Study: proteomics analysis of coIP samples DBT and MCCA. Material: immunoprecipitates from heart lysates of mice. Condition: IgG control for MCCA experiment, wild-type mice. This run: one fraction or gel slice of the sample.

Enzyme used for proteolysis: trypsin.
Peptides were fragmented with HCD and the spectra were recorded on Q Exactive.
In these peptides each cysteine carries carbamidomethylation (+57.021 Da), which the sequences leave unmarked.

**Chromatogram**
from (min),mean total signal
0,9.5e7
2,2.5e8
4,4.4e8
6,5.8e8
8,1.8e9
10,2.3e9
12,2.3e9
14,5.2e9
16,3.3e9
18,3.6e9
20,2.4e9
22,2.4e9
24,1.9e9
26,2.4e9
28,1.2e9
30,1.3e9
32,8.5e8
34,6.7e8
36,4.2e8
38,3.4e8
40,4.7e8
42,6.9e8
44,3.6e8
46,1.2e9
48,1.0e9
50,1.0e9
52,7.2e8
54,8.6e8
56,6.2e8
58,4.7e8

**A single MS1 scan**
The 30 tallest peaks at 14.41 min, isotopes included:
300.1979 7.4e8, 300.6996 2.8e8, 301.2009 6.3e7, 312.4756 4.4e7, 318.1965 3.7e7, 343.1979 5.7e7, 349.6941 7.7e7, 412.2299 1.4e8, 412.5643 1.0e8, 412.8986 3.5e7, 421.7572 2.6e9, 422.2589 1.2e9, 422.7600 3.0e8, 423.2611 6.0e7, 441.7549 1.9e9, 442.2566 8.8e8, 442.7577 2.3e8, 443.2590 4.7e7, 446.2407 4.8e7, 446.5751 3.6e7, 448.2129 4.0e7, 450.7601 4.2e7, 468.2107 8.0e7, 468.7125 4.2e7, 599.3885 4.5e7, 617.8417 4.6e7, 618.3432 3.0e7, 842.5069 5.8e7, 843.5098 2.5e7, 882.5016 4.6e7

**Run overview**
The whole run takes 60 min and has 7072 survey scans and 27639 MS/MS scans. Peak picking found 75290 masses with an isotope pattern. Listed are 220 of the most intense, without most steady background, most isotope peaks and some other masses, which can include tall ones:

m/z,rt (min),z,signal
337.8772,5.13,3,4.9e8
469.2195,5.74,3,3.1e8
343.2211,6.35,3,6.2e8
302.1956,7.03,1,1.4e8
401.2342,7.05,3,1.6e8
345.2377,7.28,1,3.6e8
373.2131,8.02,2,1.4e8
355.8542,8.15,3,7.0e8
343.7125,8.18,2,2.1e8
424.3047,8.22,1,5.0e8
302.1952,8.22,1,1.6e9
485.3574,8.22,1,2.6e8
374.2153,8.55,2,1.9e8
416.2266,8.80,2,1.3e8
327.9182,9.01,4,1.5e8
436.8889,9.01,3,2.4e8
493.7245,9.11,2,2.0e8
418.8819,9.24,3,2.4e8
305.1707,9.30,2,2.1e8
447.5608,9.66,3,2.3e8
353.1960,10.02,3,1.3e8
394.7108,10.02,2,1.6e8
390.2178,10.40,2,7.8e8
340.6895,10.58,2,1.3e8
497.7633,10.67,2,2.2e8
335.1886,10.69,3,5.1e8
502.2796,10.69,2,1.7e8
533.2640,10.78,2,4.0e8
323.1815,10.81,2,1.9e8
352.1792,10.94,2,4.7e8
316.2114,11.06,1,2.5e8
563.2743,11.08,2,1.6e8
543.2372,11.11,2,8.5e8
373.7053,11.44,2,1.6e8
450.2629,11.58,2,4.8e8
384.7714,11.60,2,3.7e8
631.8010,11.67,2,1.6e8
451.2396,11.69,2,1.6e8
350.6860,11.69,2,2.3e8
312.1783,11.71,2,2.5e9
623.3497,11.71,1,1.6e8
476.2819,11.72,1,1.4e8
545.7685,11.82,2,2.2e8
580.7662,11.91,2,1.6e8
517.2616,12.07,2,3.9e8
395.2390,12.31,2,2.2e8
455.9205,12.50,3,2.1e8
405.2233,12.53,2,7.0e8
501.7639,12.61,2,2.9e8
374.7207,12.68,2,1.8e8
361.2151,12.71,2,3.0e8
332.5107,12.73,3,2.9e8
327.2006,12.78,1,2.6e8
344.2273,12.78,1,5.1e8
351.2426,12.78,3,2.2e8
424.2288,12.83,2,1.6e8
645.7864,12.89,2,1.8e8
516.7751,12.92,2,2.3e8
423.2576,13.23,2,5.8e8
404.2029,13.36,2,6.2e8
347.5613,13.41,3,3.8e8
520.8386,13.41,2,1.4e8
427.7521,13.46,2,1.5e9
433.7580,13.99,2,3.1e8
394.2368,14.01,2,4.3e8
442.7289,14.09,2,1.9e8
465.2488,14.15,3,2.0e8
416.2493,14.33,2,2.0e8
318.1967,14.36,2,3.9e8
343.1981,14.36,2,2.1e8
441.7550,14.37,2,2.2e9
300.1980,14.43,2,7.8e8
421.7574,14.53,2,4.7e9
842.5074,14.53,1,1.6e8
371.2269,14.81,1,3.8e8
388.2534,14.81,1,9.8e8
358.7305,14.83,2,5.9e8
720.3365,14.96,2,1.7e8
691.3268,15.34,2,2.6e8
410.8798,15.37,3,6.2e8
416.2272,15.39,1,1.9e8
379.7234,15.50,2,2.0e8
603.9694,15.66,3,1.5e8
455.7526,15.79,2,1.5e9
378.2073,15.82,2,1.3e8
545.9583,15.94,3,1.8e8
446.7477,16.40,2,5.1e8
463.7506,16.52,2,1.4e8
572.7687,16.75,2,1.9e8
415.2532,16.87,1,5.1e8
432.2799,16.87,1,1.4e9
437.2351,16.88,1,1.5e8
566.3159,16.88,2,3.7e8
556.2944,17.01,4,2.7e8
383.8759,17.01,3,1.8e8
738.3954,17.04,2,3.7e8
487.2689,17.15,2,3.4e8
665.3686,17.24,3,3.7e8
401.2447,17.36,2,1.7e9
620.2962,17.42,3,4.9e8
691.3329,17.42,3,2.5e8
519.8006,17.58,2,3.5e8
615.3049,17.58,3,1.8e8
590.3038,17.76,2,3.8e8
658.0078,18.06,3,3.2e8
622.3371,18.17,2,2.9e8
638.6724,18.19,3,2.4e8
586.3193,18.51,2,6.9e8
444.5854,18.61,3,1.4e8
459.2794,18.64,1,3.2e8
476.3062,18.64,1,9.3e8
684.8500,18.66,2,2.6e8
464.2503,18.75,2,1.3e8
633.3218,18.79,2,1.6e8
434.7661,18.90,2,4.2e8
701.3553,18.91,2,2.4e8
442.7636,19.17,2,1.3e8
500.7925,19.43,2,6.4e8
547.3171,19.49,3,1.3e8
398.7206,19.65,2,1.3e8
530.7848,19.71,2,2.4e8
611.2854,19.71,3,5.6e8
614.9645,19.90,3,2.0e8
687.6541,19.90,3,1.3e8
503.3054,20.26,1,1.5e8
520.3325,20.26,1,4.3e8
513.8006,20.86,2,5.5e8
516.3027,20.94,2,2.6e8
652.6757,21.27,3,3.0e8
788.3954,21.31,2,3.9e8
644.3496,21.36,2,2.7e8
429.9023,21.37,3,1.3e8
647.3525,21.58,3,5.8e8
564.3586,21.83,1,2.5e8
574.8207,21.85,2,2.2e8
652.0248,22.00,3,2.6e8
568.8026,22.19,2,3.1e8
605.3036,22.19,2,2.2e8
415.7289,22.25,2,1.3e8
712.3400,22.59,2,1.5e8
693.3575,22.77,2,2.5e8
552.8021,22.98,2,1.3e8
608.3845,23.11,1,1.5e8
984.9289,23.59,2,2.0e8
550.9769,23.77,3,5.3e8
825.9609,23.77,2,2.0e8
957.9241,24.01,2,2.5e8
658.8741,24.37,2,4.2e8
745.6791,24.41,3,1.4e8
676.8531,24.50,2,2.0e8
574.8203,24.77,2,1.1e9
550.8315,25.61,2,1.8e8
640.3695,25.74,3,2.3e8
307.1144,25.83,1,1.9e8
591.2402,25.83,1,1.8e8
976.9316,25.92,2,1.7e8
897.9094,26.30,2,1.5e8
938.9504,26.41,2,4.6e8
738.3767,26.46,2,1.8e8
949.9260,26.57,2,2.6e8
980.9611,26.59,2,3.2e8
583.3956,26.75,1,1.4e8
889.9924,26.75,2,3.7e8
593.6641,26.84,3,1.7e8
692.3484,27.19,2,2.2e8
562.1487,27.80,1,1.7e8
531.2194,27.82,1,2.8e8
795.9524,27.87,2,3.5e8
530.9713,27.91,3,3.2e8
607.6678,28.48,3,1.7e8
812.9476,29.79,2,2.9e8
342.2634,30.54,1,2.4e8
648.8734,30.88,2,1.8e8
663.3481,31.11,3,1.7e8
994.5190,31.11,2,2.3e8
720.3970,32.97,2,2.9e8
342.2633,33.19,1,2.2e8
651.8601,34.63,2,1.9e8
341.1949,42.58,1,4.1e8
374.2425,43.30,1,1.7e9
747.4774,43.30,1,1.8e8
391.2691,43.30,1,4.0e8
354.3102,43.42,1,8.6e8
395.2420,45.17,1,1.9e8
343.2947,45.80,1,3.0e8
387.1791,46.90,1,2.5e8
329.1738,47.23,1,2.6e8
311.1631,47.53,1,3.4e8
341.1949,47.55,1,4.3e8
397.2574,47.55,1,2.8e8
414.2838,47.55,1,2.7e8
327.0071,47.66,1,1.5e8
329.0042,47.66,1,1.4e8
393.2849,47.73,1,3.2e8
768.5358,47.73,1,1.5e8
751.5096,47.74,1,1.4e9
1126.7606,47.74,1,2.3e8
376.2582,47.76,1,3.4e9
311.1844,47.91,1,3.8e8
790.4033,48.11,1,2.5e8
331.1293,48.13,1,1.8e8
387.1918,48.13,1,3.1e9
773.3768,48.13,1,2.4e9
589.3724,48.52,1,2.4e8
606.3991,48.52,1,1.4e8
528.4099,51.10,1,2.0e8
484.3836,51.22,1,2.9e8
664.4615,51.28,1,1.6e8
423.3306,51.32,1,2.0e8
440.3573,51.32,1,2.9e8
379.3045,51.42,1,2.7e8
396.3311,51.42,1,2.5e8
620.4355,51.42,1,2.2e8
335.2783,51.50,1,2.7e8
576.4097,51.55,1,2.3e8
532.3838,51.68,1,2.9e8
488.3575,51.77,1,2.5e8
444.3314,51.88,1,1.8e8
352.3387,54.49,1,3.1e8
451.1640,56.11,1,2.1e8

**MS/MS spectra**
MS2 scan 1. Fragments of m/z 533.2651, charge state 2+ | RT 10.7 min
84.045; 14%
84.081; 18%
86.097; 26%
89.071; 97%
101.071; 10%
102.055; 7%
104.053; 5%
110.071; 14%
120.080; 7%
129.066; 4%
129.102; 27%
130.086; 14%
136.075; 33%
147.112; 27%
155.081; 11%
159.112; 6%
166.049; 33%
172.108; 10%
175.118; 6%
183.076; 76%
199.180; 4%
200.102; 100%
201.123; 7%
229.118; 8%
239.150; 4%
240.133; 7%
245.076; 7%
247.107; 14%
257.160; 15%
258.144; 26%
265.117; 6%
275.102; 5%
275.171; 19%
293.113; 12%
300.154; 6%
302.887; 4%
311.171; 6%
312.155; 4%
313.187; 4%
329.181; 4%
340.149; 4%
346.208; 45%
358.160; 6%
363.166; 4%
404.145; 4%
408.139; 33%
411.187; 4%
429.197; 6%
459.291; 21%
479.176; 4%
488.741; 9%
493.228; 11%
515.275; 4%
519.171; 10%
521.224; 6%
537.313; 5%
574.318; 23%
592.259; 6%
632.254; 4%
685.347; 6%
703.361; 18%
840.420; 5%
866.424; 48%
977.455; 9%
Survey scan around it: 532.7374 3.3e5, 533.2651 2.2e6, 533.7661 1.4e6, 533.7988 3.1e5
Labelled peaks: 84.045 -> imm E-H2O, 84.081 -> imm K-NH3, 86.097 -> imm L/I, 101.071 -> imm Q, 102.055 -> imm E, 129.102 -> y1-H2O, 130.086 -> y1-NH3, 136.075 -> imm Y, 147.112 -> y1, 172.108 -> a2, 183.076 -> b2-NH3, 200.102 -> b2, 201.123 -> DI-CO internal, 229.118 -> DI internal, 245.076 -> ED internal, 257.160 -> y2-H2O, 258.144 -> y2-NH3, 265.117 -> YE-CO internal, 275.102 -> YE-H2O internal, 275.171 -> y2, 293.113 -> YE internal, 300.154 -> DIA internal, 313.187 -> IAQ internal, 329.181 -> y3-NH3, 340.149 -> EDI-H2O internal, 346.208 -> y3, 358.160 -> EDI internal, 363.166 -> b3, 408.139 -> YED internal, 429.197 -> EDIA internal, 459.291 -> y4, 488.741 -> y8-H2O++, 521.224 -> YEDI internal, 574.318 -> y5, 685.347 -> y6-H2O, 703.361 -> y6, 866.424 -> y7, 977.455 -> y8-NH3
Candidates, best first: {"AQYEDIAQK": 0.99}
Protein: Keratin, type II cytoskeletal 1 (KRT1, P04264, Homo sapiens) (or a close relative), a common contaminant

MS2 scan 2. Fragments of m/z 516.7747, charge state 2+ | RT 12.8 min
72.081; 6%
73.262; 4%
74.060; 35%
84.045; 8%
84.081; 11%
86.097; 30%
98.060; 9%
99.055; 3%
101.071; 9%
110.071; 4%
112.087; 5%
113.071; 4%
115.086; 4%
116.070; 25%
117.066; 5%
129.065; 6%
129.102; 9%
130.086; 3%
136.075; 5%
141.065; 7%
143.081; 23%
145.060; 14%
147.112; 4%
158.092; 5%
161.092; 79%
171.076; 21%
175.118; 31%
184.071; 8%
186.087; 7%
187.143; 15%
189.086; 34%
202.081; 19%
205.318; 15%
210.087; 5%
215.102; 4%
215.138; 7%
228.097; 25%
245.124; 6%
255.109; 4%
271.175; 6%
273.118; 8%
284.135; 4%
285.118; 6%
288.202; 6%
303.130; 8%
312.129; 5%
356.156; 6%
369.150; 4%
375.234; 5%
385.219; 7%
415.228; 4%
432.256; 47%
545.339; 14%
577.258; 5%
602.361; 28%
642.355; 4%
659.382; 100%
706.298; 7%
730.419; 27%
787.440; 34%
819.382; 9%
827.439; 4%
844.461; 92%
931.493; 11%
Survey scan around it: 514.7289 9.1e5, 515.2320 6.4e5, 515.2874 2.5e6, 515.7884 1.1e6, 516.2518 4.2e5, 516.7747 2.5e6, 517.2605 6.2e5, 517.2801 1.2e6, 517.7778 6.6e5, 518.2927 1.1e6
Labelled peaks: 74.060 -> a1, 86.097 -> imm L/I, 101.071 -> GA-CO internal, 112.087 -> imm R-NH3, 117.066 -> SG-CO internal, 129.065 -> GA internal, 145.060 -> SG internal, 158.092 -> y1-NH3, 161.092 -> a2, 171.076 -> b2-H2O, 175.118 -> y1, 184.071 -> SGG-H2O internal, 186.087 -> GGA internal, 189.086 -> b2, 202.081 -> SGG internal, 228.097 -> b3-H2O, 271.175 -> y2-NH3, 273.118 -> SGGA internal, 285.118 -> b4-H2O, 288.202 -> y2, 303.130 -> b4, 356.156 -> b5-H2O, 375.234 -> y3, 385.219 -> y9-H2O++, 415.228 -> y4-NH3, 432.256 -> y4, 545.339 -> y5, 602.361 -> y6, 642.355 -> y7-NH3, 659.382 -> y7, 730.419 -> y8, 787.440 -> y9, 827.439 -> y10-NH3, 844.461 -> y10, 931.493 -> y11
Candidates, best first: {"TSGGAGGLGSLR": 0.99}
Protein: Desmin (Des, P31001)

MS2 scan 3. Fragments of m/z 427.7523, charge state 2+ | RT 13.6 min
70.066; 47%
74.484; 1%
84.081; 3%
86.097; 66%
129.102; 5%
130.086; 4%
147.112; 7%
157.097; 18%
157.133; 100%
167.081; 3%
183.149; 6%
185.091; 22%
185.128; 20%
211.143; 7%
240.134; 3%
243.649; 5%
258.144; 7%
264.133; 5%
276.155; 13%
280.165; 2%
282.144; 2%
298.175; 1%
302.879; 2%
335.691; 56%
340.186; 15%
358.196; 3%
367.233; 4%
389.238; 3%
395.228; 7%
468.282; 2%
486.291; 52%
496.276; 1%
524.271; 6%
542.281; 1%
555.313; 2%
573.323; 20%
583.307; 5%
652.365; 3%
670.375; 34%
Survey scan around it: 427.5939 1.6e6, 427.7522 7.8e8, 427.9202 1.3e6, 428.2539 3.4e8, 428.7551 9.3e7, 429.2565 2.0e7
Labelled peaks: 70.066 -> imm P, 84.081 -> imm K-NH3, 86.097 -> imm L/I, 129.102 -> y1-H2O, 130.086 -> y1-NH3, 147.112 -> y1, 157.097 -> PS-CO internal, 157.133 -> a2, 167.081 -> PS-H2O internal, 183.149 -> LP-CO internal, 185.091 -> PS internal, 185.128 -> b2, 211.143 -> LP internal, 243.649 -> y4++, 258.144 -> y2-H2O, 264.133 -> PSP-H2O internal, 276.155 -> y2, 280.165 -> LPS-H2O internal, 282.144 -> PSP internal, 298.175 -> LPS internal, 335.691 -> y6++, 340.186 -> PIE internal, 389.238 -> y3, 395.228 -> LPSP internal, 468.282 -> y4-H2O, 486.291 -> y4, 524.271 -> PSPIE internal, 555.313 -> y5-H2O, 573.323 -> y5, 652.365 -> y6-H2O, 670.375 -> y6
Candidates, best first: {"ALPSPIEK": 0.99}
Protein: Ig-like domain-containing protein (Q9D8L4)

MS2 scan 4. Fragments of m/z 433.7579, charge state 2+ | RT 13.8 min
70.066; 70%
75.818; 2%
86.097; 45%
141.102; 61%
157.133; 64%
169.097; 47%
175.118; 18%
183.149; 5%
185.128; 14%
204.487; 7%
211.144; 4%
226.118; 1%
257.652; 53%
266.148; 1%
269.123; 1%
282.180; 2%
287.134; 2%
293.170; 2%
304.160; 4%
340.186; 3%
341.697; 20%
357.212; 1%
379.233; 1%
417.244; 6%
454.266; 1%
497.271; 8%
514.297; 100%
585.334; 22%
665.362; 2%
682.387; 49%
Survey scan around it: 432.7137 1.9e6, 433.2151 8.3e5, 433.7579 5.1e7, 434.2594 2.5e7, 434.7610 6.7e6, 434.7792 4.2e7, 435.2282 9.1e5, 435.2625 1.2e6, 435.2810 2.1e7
Labelled peaks: 70.066 -> imm P, 86.097 -> imm L/I, 141.102 -> PA-CO internal, 157.133 -> a2, 169.097 -> PA internal, 175.118 -> y1, 183.149 -> LP-CO internal, 185.128 -> b2, 211.144 -> LP internal, 257.652 -> y4++, 266.148 -> PAP internal, 282.180 -> b3, 287.134 -> y2-NH3, 293.170 -> y5++, 304.160 -> y2, 340.186 -> PIE internal, 341.697 -> y6++, 379.233 -> LPAP internal, 417.244 -> y3, 497.271 -> y4-NH3, 514.297 -> y4, 585.334 -> y5, 665.362 -> y6-NH3, 682.387 -> y6
Candidates, best first: {"ALPAPIER": 0.99}
Protein: a variant or close relative of Immunoglobulin heavy constant gamma 2A (Ighg2a, P01865)

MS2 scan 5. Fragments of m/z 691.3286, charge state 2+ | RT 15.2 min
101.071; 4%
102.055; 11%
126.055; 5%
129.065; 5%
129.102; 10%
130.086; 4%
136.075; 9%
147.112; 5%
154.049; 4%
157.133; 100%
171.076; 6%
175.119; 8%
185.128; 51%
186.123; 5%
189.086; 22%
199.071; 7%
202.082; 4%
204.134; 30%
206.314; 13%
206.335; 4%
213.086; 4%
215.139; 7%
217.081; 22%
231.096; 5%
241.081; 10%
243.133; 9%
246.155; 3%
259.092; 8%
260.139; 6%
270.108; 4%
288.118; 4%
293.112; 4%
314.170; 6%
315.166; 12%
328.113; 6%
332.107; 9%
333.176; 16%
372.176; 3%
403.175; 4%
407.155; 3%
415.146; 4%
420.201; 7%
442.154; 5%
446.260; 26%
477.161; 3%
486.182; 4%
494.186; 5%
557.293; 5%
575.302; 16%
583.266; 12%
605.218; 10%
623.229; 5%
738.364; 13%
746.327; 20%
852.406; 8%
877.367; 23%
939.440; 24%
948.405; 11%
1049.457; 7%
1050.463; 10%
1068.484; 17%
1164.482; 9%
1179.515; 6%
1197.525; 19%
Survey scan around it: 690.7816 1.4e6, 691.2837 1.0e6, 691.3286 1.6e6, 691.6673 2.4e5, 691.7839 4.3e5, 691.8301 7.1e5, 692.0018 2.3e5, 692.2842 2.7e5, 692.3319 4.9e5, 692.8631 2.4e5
Labelled peaks: 102.055 -> imm E, 129.102 -> y1-H2O, 130.086 -> y1-NH3, 136.075 -> imm Y, 147.112 -> y1, 157.133 -> a2, 185.128 -> b2, 186.123 -> y2-H2O, 189.086 -> ES-CO internal, 199.071 -> ES-H2O internal, 202.082 -> SN internal, 204.134 -> y2, 215.139 -> LE-CO internal, 217.081 -> ES internal, 231.096 -> EE-CO internal, 241.081 -> EE-H2O internal, 243.133 -> LE internal, 259.092 -> EE internal, 293.112 -> YE internal, 314.170 -> b3, 315.166 -> y3-H2O, 333.176 -> y3, 372.176 -> LEE internal, 407.155 -> NYE internal, 446.260 -> y4, 494.186 -> ESNY internal, 557.293 -> y5-H2O, 575.302 -> y5, 738.364 -> y6, 852.406 -> y7, 939.440 -> y8, 1050.463 -> y9-H2O, 1068.484 -> y9, 1179.515 -> y10-H2O, 1197.525 -> y10
Candidates, best first: {"ALEESNYELEGK": 0.99}
Protein: Keratin, type I cytoskeletal 10 (KRT10, P13645, Homo sapiens) (or a close relative), a common contaminant

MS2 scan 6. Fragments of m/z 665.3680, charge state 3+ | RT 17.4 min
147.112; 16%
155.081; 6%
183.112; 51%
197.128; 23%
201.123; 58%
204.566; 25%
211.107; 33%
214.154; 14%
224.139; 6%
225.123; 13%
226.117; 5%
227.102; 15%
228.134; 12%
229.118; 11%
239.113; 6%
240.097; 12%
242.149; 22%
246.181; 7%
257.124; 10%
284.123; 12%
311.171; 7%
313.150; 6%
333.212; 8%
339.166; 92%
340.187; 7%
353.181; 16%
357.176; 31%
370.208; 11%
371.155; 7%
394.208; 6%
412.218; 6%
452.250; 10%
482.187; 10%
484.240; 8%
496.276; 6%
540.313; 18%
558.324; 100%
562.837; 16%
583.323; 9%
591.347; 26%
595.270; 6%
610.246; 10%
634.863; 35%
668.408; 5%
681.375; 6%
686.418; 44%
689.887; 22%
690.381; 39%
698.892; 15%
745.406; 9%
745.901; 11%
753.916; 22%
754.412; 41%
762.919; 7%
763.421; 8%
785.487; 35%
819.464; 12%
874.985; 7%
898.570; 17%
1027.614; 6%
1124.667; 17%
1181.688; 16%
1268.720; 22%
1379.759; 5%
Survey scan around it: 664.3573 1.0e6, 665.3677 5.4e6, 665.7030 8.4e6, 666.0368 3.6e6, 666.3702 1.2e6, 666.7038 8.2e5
Labelled peaks: 147.112 -> y1, 155.081 -> GP internal, 201.123 -> a2, 211.107 -> b2-H2O, 214.154 -> QL-CO internal, 226.117 -> PGA internal, 227.102 -> PE internal, 228.134 -> VQ internal, 229.118 -> b2, 242.149 -> QL internal, 246.181 -> y2, 257.124 -> QQ internal, 284.123 -> GPE internal, 313.150 -> PGAS internal, 333.212 -> y3, 339.166 -> b3-H2O, 340.187 -> PEL internal, 357.176 -> b3, 370.208 -> QLQ internal, 371.155 -> SGPE internal, 412.218 -> PGASV internal, 452.250 -> b4-H2O, 540.313 -> y6-H2O, 558.324 -> y6, 562.837 -> y11++, 591.347 -> y12++, 634.863 -> y13++, 668.408 -> y7-H2O, 686.418 -> y7, 689.887 -> y14-H2O++, 690.381 -> y14-NH3++, 698.892 -> y14++, 753.916 -> y15-H2O++, 754.412 -> y15-NH3++, 762.919 -> y15++, 763.421 -> y15++ M+1, 785.487 -> y8, 819.464 -> y16++, 874.985 -> y17-NH3++, 898.570 -> y9, 1027.614 -> y10, 1124.667 -> y11, 1181.688 -> y12, 1268.720 -> y13, 1379.759 -> y14-NH3
Candidates, best first: {"EVQLQQSGPELVKPGASVK": 0.99}
Protein: Igh protein (Igh, Q2KHS9) (or a close relative)

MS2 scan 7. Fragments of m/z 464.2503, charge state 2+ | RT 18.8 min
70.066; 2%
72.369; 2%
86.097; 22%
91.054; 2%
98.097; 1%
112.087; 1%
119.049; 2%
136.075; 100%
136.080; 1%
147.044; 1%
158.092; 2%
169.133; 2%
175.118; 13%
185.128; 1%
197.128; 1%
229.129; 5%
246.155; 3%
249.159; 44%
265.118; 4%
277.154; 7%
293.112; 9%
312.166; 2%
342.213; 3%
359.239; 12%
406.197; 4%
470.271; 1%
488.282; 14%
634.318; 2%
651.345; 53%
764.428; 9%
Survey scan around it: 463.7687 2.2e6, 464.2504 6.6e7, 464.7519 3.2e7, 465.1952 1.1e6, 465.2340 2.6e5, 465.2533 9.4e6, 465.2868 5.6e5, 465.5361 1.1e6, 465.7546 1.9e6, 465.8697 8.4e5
Labelled peaks: 86.097 -> imm L/I, 112.087 -> imm R-NH3, 136.075 -> imm Y, 158.092 -> y1-NH3, 175.118 -> y1, 185.128 -> IA internal, 229.129 -> y2-NH3, 246.155 -> y2, 249.159 -> a2, 265.118 -> YE-CO internal, 277.154 -> b2, 293.112 -> YE internal, 342.213 -> y3-NH3, 359.239 -> y3, 406.197 -> LYE internal, 470.271 -> y4-H2O, 488.282 -> y4, 634.318 -> y5-NH3, 651.345 -> y5, 764.428 -> y6
Candidates, best first: {"YLYEIAR": 0.99}
Protein: Albumin (ALB, P02769, Bos taurus), a common contaminant

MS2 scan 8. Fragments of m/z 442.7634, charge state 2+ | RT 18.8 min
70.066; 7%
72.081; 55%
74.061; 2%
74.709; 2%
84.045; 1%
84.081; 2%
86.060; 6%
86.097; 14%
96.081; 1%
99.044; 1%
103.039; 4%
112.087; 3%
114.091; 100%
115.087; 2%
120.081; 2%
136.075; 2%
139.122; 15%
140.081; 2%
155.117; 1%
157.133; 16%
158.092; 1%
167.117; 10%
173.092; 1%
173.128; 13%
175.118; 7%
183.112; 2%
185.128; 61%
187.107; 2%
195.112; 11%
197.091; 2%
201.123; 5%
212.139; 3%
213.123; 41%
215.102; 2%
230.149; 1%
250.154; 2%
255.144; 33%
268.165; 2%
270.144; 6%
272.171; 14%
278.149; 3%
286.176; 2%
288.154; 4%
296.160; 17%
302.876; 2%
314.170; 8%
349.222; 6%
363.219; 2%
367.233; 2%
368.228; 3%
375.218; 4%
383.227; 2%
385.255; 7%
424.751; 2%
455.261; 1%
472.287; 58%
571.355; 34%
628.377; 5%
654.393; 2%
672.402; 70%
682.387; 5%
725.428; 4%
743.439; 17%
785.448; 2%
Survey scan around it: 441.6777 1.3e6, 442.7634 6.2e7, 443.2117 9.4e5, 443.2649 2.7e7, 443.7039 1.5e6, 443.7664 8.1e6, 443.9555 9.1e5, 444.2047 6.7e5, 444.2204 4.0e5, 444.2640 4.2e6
Labelled peaks: 70.066 -> imm P, 72.081 -> imm V, 74.061 -> imm T, 86.097 -> imm L/I, 112.087 -> imm R-NH3, 114.091 -> a1, 158.092 -> y1-NH3, 173.092 -> AT internal, 173.128 -> TV-CO internal, 175.118 -> y1, 183.112 -> TV-H2O internal, 185.128 -> a2, 187.107 -> VS internal, 195.112 -> b2-H2O, 201.123 -> TV internal, 213.123 -> b2, 255.144 -> y2-NH3, 270.144 -> TVS-H2O internal, 272.171 -> y2, 286.176 -> a3, 288.154 -> TVS internal, 296.160 -> b3-H2O, 314.170 -> b3, 363.219 -> y7-H2O++, 368.228 -> y3-NH3, 385.255 -> y3, 455.261 -> y4-NH3, 472.287 -> y4, 571.355 -> y5, 654.393 -> y6-H2O, 672.402 -> y6, 725.428 -> y7-H2O, 743.439 -> y7
Candidates, best first: {"[Acetyl]-VATVSLPR": 0.85}
Protein: Trypsin (P00761, Sus scrofa), a common contaminant

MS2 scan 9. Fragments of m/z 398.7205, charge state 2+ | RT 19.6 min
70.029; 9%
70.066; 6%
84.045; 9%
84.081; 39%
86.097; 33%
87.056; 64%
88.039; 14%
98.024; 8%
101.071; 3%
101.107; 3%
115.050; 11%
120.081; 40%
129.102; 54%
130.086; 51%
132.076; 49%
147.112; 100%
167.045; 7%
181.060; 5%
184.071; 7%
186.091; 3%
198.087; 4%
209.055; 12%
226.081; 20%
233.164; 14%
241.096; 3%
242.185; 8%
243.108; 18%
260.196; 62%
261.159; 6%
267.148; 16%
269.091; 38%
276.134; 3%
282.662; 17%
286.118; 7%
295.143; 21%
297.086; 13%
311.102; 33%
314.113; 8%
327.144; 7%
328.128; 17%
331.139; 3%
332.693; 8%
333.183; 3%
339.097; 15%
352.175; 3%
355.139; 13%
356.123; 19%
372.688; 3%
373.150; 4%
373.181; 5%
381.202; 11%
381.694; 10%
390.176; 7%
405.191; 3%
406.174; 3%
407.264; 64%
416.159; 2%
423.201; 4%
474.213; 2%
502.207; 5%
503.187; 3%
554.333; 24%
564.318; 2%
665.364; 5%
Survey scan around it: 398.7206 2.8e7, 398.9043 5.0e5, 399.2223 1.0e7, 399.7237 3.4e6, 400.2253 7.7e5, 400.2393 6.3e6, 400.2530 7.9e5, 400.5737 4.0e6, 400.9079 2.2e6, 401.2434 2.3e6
Labelled peaks: 84.045 -> imm Q-NH3, 84.081 -> imm K-NH3, 86.097 -> imm L/I, 87.056 -> GG-CO internal, 101.071 -> a1, 101.107 -> imm K, 115.050 -> GG internal, 120.081 -> imm F, 129.102 -> y1-H2O, 130.086 -> y1-NH3, 147.112 -> y1, 226.081 -> b3-NH3, 233.164 -> FI-CO internal, 242.185 -> y2-H2O, 243.108 -> b3, 260.196 -> y2, 261.159 -> FI internal, 267.148 -> FF-CO internal, 295.143 -> FF internal, 373.150 -> b4-NH3, 390.176 -> b4, 407.264 -> y3, 554.333 -> y4
Candidates, best first: {"QGGFFIK": 0.98}
Protein: Actin-binding LIM protein 1 (Ablim1, Q8K4G5)

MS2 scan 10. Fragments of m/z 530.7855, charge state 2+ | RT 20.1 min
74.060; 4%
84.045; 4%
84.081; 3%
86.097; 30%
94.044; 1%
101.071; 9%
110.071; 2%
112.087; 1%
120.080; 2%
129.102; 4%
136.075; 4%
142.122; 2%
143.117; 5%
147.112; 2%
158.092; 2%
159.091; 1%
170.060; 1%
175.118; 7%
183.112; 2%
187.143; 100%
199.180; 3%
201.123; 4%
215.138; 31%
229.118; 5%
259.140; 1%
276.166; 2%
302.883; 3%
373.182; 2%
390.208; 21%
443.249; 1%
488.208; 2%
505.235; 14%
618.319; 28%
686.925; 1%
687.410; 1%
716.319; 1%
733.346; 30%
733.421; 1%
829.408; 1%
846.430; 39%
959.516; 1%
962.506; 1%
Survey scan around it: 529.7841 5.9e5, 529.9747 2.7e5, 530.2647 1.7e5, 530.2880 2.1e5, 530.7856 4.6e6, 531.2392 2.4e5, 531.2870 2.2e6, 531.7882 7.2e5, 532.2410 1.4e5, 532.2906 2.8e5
Labelled peaks: 74.060 -> a1, 86.097 -> imm L/I, 112.087 -> imm R-NH3, 158.092 -> y1-NH3, 175.118 -> y1, 187.143 -> a2, 201.123 -> LD-CO internal, 215.138 -> b2, 229.118 -> LD internal, 259.140 -> y2-NH3, 276.166 -> y2, 373.182 -> y3-NH3, 390.208 -> y3, 443.249 -> b4, 488.208 -> y4-NH3, 505.235 -> y4, 618.319 -> y5, 716.319 -> y6-NH3, 733.346 -> y6, 829.408 -> y7-NH3, 846.430 -> y7, 959.516 -> y8
Candidates, best first: {"TLLDIDNTR": 0.99}
Protein: Keratin, type I cytoskeletal 9 (KRT9, P35527, Homo sapiens) (or a close relative), a common contaminant

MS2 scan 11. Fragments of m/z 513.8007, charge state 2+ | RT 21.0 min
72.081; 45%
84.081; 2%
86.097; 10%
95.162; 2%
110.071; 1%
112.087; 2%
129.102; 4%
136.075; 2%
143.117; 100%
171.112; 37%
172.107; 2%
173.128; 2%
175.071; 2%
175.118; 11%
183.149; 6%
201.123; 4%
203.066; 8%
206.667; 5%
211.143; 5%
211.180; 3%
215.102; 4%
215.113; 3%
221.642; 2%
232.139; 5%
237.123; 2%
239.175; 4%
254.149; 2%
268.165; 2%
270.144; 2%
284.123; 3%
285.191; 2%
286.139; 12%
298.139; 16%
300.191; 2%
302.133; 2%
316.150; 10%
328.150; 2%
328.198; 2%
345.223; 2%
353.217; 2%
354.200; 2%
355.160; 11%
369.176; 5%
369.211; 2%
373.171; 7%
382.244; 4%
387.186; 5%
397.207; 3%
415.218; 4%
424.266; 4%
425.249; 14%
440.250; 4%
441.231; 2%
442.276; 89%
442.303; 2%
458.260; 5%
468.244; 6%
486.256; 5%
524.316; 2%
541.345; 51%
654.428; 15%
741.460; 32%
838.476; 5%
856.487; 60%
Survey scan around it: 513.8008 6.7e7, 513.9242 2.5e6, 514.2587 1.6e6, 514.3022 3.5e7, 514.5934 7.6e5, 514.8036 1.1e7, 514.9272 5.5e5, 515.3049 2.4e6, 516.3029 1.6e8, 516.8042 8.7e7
Labelled peaks: 72.081 -> imm V, 86.097 -> imm L/I, 112.087 -> imm R-NH3, 143.117 -> a2, 171.112 -> b2, 173.128 -> SL-CO internal, 175.071 -> DS-CO internal, 175.118 -> y1, 183.149 -> PI-CO internal, 201.123 -> SL internal, 203.066 -> DS internal, 211.143 -> PI internal, 215.102 -> VD internal, 215.113 -> y2-NH3, 232.139 -> y2, 268.165 -> PIG internal, 284.123 -> VDS-H2O internal, 286.139 -> b3, 298.139 -> DSL-H2O internal, 300.191 -> SLV internal, 302.133 -> VDS internal, 316.150 -> DSL internal, 328.198 -> y3-NH3, 345.223 -> y3, 355.160 -> b4-H2O, 373.171 -> b4, 415.218 -> VDSL internal, 424.266 -> y4-H2O, 425.249 -> y4-NH3, 442.276 -> y4, 458.260 -> a5, 468.244 -> b5-H2O, 486.256 -> b5, 524.316 -> y5-NH3, 541.345 -> y5, 654.428 -> y6, 741.460 -> y7, 838.476 -> y8-H2O, 856.487 -> y8
Candidates, best first: {"AVDSLVPIGR": 0.99}
Protein: ATP synthase F(1) complex subunit alpha, mitochondrial (Atp5f1a, Q03265)

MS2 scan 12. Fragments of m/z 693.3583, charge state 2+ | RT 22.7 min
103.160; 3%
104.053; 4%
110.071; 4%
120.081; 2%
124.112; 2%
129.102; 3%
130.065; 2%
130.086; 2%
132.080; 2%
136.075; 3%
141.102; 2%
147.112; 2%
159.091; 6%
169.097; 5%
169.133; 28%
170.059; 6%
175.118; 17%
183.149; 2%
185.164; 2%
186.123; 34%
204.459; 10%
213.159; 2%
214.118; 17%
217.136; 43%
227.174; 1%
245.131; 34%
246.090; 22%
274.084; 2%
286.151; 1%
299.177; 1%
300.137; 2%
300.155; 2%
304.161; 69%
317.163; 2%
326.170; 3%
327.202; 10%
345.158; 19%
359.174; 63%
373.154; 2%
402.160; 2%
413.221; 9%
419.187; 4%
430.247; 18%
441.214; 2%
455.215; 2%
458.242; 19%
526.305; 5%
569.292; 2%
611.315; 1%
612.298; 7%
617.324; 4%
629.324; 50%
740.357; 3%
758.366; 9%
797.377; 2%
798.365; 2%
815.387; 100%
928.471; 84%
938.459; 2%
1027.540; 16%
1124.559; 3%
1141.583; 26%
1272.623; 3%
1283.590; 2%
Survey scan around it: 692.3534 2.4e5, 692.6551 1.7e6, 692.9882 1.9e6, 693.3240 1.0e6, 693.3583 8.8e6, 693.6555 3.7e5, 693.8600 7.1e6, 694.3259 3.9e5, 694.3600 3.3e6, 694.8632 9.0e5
Labelled peaks: 104.053 -> imm M, 175.118 -> y1, 185.164 -> VI-CO internal, 186.123 -> NV-CO internal, 213.159 -> VI internal, 214.118 -> NV internal, 217.136 -> a2, 245.131 -> b2, 246.090 -> MN internal, 286.151 -> y2-H2O, 300.155 -> IGE internal, 304.161 -> y2, 326.170 -> PID internal, 327.202 -> NVI internal, 345.158 -> MNV internal, 359.174 -> b3, 402.160 -> y3-NH3, 419.187 -> y3, 430.247 -> a4, 441.214 -> b4-NH3, 455.215 -> EPID internal, 458.242 -> b4, 611.315 -> b6-NH3, 612.298 -> y5-NH3, 629.324 -> y5, 740.357 -> b7-NH3, 758.366 -> y6, 797.377 -> y7-H2O, 798.365 -> y7-NH3, 815.387 -> y7, 928.471 -> y8, 1027.540 -> y9, 1124.559 -> y10-NH3, 1141.583 -> y10, 1272.623 -> y11
Candidates, best first: {"IMNVIGEPIDER": 0.99}
Protein: ATP synthase F(1) complex catalytic subunit beta, mitochondrial (Atp5f1b, P56480)

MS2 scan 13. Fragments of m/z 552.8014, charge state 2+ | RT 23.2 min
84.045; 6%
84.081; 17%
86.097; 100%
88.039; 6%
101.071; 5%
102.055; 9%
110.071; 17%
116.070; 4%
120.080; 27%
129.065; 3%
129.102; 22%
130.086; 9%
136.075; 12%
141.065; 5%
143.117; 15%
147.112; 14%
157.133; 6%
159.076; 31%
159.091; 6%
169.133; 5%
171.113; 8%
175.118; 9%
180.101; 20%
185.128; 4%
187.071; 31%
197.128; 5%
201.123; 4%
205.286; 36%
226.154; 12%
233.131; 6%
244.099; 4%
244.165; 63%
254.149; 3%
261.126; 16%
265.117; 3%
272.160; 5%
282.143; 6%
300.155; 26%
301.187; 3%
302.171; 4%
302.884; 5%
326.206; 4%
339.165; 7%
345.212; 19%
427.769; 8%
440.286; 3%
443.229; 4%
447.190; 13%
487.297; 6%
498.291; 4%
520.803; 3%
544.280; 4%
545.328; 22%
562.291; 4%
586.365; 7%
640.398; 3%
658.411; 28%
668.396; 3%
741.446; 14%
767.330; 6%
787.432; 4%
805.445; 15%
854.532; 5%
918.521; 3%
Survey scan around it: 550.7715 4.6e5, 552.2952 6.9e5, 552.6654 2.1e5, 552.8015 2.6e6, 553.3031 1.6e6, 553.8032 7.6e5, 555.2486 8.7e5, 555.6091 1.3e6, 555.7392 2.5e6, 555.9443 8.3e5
Labelled peaks: 84.081 -> imm K-NH3, 86.097 -> imm L/I, 88.039 -> a1, 129.102 -> y1-H2O, 130.086 -> y1-NH3, 147.112 -> y1, 157.133 -> AL-CO internal, 159.076 -> a2, 185.128 -> AL internal, 187.071 -> b2, 201.123 -> IS internal, 226.154 -> y2-H2O, 233.131 -> LM[Oxidation]-CO internal, 244.165 -> y2, 261.126 -> LM[Oxidation] internal, 272.160 -> a3, 282.143 -> b3-H2O, 300.155 -> b3, 302.171 -> SLT internal, 345.212 -> y3, 440.286 -> y4-H2O, 447.190 -> b4, 520.803 -> precursor-CH4SO++, 545.328 -> y5, 640.398 -> y6-H2O, 658.411 -> y6, 741.446 -> y7-CH4SO, 787.432 -> y7-H2O, 805.445 -> y7, 854.532 -> y8-CH4SO, 918.521 -> y8
Candidates, best first: {"DALM[Oxidation]ISLTPK": 0.99}
Protein: Ig gamma-3 chain C region (P03987)

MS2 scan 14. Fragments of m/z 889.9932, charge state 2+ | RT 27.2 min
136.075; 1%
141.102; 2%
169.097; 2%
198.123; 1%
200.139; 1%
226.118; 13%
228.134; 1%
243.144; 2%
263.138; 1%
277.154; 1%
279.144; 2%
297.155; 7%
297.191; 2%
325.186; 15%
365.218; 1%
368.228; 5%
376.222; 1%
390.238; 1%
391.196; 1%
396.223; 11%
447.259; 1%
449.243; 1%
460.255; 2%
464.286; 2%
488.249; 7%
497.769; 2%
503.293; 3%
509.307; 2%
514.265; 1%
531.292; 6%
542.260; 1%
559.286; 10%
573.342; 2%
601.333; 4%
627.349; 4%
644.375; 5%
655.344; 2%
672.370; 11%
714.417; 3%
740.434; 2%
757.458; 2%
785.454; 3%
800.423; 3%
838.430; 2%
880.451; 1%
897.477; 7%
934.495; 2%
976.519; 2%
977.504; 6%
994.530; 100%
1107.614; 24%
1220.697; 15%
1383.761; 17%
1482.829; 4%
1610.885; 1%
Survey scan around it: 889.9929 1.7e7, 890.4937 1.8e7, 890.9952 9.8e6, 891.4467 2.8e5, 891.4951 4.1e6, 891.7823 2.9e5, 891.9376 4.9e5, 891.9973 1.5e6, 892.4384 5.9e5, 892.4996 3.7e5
Labelled peaks: 136.075 -> imm Y, 141.102 -> a2, 169.097 -> b2, 198.123 -> PQ-CO internal, 200.139 -> QV-CO internal, 226.118 -> PQ internal, 228.134 -> QV internal, 263.138 -> VY internal, 277.154 -> YI internal, 279.144 -> b3-H2O, 297.155 -> b3, 325.186 -> PQV internal, 368.228 -> a4, 376.222 -> VYI internal, 390.238 -> YIL internal, 391.196 -> QVY internal, 396.223 -> b4, 449.243 -> y8++, 488.249 -> PQVY internal, 497.769 -> y9++, 503.293 -> y4, 531.292 -> a5, 542.260 -> b5-NH3, 559.286 -> b5, 601.333 -> PQVYI internal, 644.375 -> a6, 655.344 -> b6-NH3, 672.370 -> b6, 714.417 -> PQVYIL internal, 757.458 -> a7, 785.454 -> b7, 800.423 -> y7, 880.451 -> y8-NH3, 897.477 -> y8, 976.519 -> y9-H2O, 977.504 -> y9-NH3, 994.530 -> y9, 1107.614 -> y10, 1220.697 -> y11, 1383.761 -> y12, 1482.829 -> y13, 1610.885 -> y14
Candidates, best first: {"APQVYILPPPAEQLSR": 0.99}
Protein: Immunoglobulin heavy constant gamma 2B (Ighg2b, P01867)

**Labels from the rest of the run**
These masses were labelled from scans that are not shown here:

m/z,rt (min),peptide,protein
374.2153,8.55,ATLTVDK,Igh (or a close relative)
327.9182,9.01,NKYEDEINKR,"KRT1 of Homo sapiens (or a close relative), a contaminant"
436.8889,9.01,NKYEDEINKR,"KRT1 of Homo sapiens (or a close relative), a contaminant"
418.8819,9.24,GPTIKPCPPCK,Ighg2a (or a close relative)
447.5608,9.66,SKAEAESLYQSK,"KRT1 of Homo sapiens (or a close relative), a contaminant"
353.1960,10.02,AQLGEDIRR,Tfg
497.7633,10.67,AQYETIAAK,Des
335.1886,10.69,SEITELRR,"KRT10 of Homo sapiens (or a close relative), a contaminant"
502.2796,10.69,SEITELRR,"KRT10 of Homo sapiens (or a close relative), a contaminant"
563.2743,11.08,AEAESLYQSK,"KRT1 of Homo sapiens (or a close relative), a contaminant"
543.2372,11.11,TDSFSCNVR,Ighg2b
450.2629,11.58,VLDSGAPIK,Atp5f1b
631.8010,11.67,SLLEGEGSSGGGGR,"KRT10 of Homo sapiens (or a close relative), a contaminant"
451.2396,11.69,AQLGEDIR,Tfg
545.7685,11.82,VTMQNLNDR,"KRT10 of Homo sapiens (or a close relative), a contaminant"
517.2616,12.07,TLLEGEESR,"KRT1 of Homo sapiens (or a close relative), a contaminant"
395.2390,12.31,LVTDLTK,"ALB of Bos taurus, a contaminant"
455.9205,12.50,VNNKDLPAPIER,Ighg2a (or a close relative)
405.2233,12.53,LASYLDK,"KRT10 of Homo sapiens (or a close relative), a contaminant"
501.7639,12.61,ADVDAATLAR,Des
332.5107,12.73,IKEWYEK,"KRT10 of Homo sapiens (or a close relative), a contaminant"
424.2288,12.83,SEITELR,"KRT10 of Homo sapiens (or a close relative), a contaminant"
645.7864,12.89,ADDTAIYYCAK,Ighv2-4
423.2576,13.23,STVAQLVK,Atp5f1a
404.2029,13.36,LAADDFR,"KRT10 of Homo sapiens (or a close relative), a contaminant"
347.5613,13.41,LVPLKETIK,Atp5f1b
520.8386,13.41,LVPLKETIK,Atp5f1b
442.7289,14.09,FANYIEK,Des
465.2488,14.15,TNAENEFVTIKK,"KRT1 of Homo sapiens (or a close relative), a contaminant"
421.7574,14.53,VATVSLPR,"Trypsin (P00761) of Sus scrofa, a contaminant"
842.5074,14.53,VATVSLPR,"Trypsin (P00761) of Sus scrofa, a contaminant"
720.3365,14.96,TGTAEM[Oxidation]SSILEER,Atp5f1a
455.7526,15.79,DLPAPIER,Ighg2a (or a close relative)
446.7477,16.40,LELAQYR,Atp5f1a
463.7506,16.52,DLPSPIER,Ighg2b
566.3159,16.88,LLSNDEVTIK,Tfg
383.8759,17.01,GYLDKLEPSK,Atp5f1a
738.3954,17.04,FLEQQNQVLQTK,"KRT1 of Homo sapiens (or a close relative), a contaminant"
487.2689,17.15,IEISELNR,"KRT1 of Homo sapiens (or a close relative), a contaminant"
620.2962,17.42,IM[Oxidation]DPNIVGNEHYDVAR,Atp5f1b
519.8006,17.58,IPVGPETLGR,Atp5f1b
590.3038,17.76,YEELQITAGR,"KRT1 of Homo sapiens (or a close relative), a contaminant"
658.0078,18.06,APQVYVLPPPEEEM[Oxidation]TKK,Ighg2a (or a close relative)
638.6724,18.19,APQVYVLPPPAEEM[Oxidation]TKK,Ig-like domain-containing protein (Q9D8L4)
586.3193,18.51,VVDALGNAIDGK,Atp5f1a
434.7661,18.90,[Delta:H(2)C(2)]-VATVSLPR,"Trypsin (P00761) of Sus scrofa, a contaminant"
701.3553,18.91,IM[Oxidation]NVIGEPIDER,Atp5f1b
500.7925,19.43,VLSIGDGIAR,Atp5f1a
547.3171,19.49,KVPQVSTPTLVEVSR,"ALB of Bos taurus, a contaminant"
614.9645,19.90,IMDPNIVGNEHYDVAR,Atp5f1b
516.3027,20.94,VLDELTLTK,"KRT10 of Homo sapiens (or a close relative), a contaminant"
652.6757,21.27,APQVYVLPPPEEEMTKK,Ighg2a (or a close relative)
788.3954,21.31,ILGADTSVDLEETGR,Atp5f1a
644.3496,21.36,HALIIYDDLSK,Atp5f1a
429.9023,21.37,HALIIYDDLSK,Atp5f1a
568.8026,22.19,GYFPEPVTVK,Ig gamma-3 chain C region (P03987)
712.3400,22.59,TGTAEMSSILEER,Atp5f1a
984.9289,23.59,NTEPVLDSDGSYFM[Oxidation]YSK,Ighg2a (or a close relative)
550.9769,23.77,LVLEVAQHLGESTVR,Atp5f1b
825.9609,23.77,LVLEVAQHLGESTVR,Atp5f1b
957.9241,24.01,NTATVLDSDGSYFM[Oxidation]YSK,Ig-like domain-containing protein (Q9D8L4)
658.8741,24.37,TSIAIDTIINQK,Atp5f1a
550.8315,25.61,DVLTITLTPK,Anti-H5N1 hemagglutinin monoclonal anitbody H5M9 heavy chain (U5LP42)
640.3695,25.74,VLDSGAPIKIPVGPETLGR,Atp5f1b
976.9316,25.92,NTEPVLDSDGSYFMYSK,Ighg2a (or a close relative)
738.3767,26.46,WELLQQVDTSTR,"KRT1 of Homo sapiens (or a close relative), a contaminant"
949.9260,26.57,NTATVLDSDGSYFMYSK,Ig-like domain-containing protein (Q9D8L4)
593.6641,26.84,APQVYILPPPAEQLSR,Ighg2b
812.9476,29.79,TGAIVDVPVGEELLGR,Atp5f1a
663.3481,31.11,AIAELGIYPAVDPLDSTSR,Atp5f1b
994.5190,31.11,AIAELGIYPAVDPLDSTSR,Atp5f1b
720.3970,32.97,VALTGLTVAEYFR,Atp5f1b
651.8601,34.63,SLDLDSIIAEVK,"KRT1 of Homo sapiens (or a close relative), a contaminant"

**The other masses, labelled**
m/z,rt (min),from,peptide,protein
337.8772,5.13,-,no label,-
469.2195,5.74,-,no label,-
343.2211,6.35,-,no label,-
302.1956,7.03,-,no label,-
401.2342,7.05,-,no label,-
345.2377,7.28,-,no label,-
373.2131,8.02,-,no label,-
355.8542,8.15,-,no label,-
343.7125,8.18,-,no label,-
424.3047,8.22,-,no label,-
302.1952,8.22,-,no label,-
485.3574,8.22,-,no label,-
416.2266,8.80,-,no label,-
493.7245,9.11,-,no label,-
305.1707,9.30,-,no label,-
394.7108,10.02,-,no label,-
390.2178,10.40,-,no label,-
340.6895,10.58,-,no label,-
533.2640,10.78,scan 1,AQYEDIAQK,"KRT1 of Homo sapiens (or a close relative), a contaminant"
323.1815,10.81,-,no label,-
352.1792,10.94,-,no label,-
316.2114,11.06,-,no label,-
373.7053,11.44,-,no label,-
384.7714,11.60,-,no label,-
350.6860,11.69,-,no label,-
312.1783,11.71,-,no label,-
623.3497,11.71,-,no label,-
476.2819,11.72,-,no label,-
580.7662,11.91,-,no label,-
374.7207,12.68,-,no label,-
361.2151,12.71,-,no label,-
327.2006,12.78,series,"probably an ethoxylated polymer, in a series with steps of C2H4O",-
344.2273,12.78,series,"probably an ethoxylated polymer, in a series with steps of C2H4O",-
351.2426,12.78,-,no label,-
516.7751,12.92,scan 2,TSGGAGGLGSLR,Des
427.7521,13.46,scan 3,ALPSPIEK,Ig-like domain-containing protein (Q9D8L4)
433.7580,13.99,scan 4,ALPAPIER,a variant or close relative of Ighg2a
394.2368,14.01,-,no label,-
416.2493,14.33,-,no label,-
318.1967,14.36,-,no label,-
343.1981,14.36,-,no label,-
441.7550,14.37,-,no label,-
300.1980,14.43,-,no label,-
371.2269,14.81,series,"probably an ethoxylated polymer, in a series with steps of C2H4O",-
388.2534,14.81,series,"probably an ethoxylated polymer, in a series with steps of C2H4O",-
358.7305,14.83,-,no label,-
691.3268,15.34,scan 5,ALEESNYELEGK,"KRT10 of Homo sapiens (or a close relative), a contaminant"
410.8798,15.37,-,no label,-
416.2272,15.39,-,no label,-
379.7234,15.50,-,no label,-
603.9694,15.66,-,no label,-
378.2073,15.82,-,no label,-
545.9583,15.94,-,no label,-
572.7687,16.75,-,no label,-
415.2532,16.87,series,"probably an ethoxylated polymer, in a series with steps of C2H4O",-
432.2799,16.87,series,"probably an ethoxylated polymer, in a series with steps of C2H4O",-
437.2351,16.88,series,"probably an ethoxylated polymer, in a series with steps of C2H4O",-
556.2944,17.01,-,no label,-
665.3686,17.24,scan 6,EVQLQQSGPELVKPGASVK,Igh (or a close relative)
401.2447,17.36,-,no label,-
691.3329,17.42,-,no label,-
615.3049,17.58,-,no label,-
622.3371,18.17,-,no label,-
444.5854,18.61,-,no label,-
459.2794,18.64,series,"probably an ethoxylated polymer, in a series with steps of C2H4O",-
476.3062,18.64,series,"probably an ethoxylated polymer, in a series with steps of C2H4O",-
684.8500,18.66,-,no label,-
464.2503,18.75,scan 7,YLYEIAR,"ALB of Bos taurus, a contaminant"
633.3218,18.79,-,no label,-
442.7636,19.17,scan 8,[Acetyl]-VATVSLPR,"Trypsin (P00761) of Sus scrofa, a contaminant"
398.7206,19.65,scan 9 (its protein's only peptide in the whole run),QGGFFIK,Ablim1 (rests on one peptide)
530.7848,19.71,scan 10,TLLDIDNTR,"KRT9 of Homo sapiens (or a close relative), a contaminant"
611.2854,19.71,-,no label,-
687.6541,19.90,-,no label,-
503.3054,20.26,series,"probably an ethoxylated polymer, in a series with steps of C2H4O",-
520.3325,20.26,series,"probably an ethoxylated polymer, in a series with steps of C2H4O",-
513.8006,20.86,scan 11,AVDSLVPIGR,Atp5f1a
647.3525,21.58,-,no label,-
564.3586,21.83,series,"probably an ethoxylated polymer, in a series with steps of C2H4O",-
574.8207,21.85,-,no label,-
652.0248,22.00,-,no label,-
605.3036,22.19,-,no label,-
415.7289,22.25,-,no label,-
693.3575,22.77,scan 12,IMNVIGEPIDER,Atp5f1b
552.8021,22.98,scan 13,DALM[Oxidation]ISLTPK,Ig gamma-3 chain C region (P03987)
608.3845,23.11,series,"probably an ethoxylated polymer, in a series with steps of C2H4O",-
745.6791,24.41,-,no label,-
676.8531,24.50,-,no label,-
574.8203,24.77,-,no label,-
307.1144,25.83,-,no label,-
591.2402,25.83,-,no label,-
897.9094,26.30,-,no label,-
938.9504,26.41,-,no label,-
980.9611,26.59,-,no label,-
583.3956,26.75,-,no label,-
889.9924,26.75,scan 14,APQVYILPPPAEQLSR,Ighg2b
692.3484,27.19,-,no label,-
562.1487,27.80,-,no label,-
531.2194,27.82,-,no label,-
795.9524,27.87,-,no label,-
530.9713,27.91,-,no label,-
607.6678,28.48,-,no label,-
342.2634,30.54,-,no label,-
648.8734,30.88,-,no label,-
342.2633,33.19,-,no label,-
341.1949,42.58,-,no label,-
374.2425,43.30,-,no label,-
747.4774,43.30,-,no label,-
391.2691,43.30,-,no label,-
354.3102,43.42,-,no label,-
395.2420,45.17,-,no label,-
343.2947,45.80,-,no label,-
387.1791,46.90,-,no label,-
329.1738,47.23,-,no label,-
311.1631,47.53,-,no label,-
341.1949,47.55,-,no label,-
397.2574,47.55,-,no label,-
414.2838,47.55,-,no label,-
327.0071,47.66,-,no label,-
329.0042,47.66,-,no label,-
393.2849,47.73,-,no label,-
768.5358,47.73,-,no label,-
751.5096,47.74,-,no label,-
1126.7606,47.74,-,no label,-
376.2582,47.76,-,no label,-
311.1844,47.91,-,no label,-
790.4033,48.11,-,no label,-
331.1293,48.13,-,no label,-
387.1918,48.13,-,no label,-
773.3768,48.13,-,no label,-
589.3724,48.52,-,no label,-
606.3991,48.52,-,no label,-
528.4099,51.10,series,"probably an ethoxylated polymer, in a series with steps of C2H4O",-
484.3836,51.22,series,"probably an ethoxylated polymer, in a series with steps of C2H4O",-
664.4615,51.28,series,"probably an ethoxylated polymer, in a series with steps of C2H4O",-
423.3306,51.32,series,"probably an ethoxylated polymer, in a series with steps of C2H4O",-
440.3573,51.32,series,"probably an ethoxylated polymer, in a series with steps of C2H4O",-
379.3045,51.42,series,"probably an ethoxylated polymer, in a series with steps of C2H4O",-
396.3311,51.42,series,"probably an ethoxylated polymer, in a series with steps of C2H4O",-
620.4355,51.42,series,"probably an ethoxylated polymer, in a series with steps of C2H4O",-
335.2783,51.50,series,"probably an ethoxylated polymer, in a series with steps of C2H4O",-
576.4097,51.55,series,"probably an ethoxylated polymer, in a series with steps of C2H4O",-
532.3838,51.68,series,"probably an ethoxylated polymer, in a series with steps of C2H4O",-
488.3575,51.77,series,"probably an ethoxylated polymer, in a series with steps of C2H4O",-
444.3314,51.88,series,"probably an ethoxylated polymer, in a series with steps of C2H4O",-
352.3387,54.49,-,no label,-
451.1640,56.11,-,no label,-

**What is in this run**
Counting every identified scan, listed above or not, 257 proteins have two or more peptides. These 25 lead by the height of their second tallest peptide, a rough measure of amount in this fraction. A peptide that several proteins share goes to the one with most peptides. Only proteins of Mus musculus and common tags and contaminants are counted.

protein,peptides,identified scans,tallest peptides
"Immunoglobulin heavy constant gamma 2A (Ighg2a, P01865) (or a close relative)",47,226,1.5e9 1.3e9 3.2e8
"ATP synthase F(1) complex catalytic subunit beta, mitochondrial (Atp5f1b, P56480)",57,345,7.4e8 6.5e8 6.3e8
"ATP synthase F(1) complex subunit alpha, mitochondrial (Atp5f1a, Q03265)",64,268,6.9e8 6.4e8 5.8e8
"Keratin, type I cytoskeletal 10 (KRT10, P13645, Homo sapiens), a common contaminant",43,130,7.0e8 6.2e8 5.1e8
"Keratin, type II cytoskeletal 1 (KRT1, P04264, Homo sapiens), a common contaminant",57,229,4.0e8 3.9e8 3.8e8
"Immunoglobulin heavy constant gamma 2B (Ighg2b, P01867)",25,103,8.5e8 3.7e8 1.4e8
Ig gamma-3 chain C region (P03987),20,57,3.1e8 3.1e8 2.2e8
Ig-like domain-containing protein (Q9D8L4),53,158,1.5e9 2.6e8 2.4e8
"Desmin (Des, P31001)",48,152,2.9e8 2.3e8 2.2e8
Anti-H5N1 hemagglutinin monoclonal anitbody H5M9 heavy chain (U5LP42),32,79,1.9e8 1.8e8 8.9e7
"TFG protein (Tfg, Q9Z1A1)",20,48,3.7e8 1.6e8 1.3e8
"Keratin, type II cytoskeletal 2 epidermal (KRT2, P35908, Homo sapiens), a common contaminant",40,84,2.1e8 1.4e8 9.7e7
"Albumin (ALB, P02769, Bos taurus), a common contaminant",50,116,2.2e8 1.3e8 1.3e8
"Keratin, type I cytoskeletal 9 (KRT9, P35527, Homo sapiens), a common contaminant",39,99,2.4e8 1.2e8 1.2e8
"Igh protein (Igh, Q6PJA7)",22,39,1.9e8 1.1e8 1.6e7
"Igh protein (Igh, Q58E61)",36,61,1.1e8 9.3e7 7.0e7
"Trifunctional enzyme subunit beta, mitochondrial (Hadhb, Q99JY0)",30,63,1.0e8 7.5e7 7.4e7
"Keratin, type I cytoskeletal 14 (KRT14, P02533, Homo sapiens), a common contaminant",30,65,9.2e7 7.4e7 6.9e7
"ADP/ATP translocase 1 (Slc25a4, P48962)",18,30,7.9e7 7.0e7 3.6e7
"Very long-chain specific acyl-CoA dehydrogenase, mitochondrial (Acadvl, P50544)",38,73,6.1e7 6.1e7 2.9e7
"Igh protein (Igh, Q2KHS9)",5,23,3.7e8 5.9e7 6.7e6
"Keratin, type II cytoskeletal 6A (KRT6A, P02538, Homo sapiens), a common contaminant",32,43,6.1e7 5.8e7 3.4e7
"Sarcalumenin (Srl, Q7TQ48)",28,54,9.8e7 5.6e7 4.2e7
"Elongation factor 1-alpha 2 (Eef1a2, P62631)",17,27,6.6e7 5.3e7 4.5e7
"Keratin, type II cytoskeletal 5 (KRT5, P13647, Homo sapiens), a common contaminant",21,34,5.6e7 5.1e7 2.8e7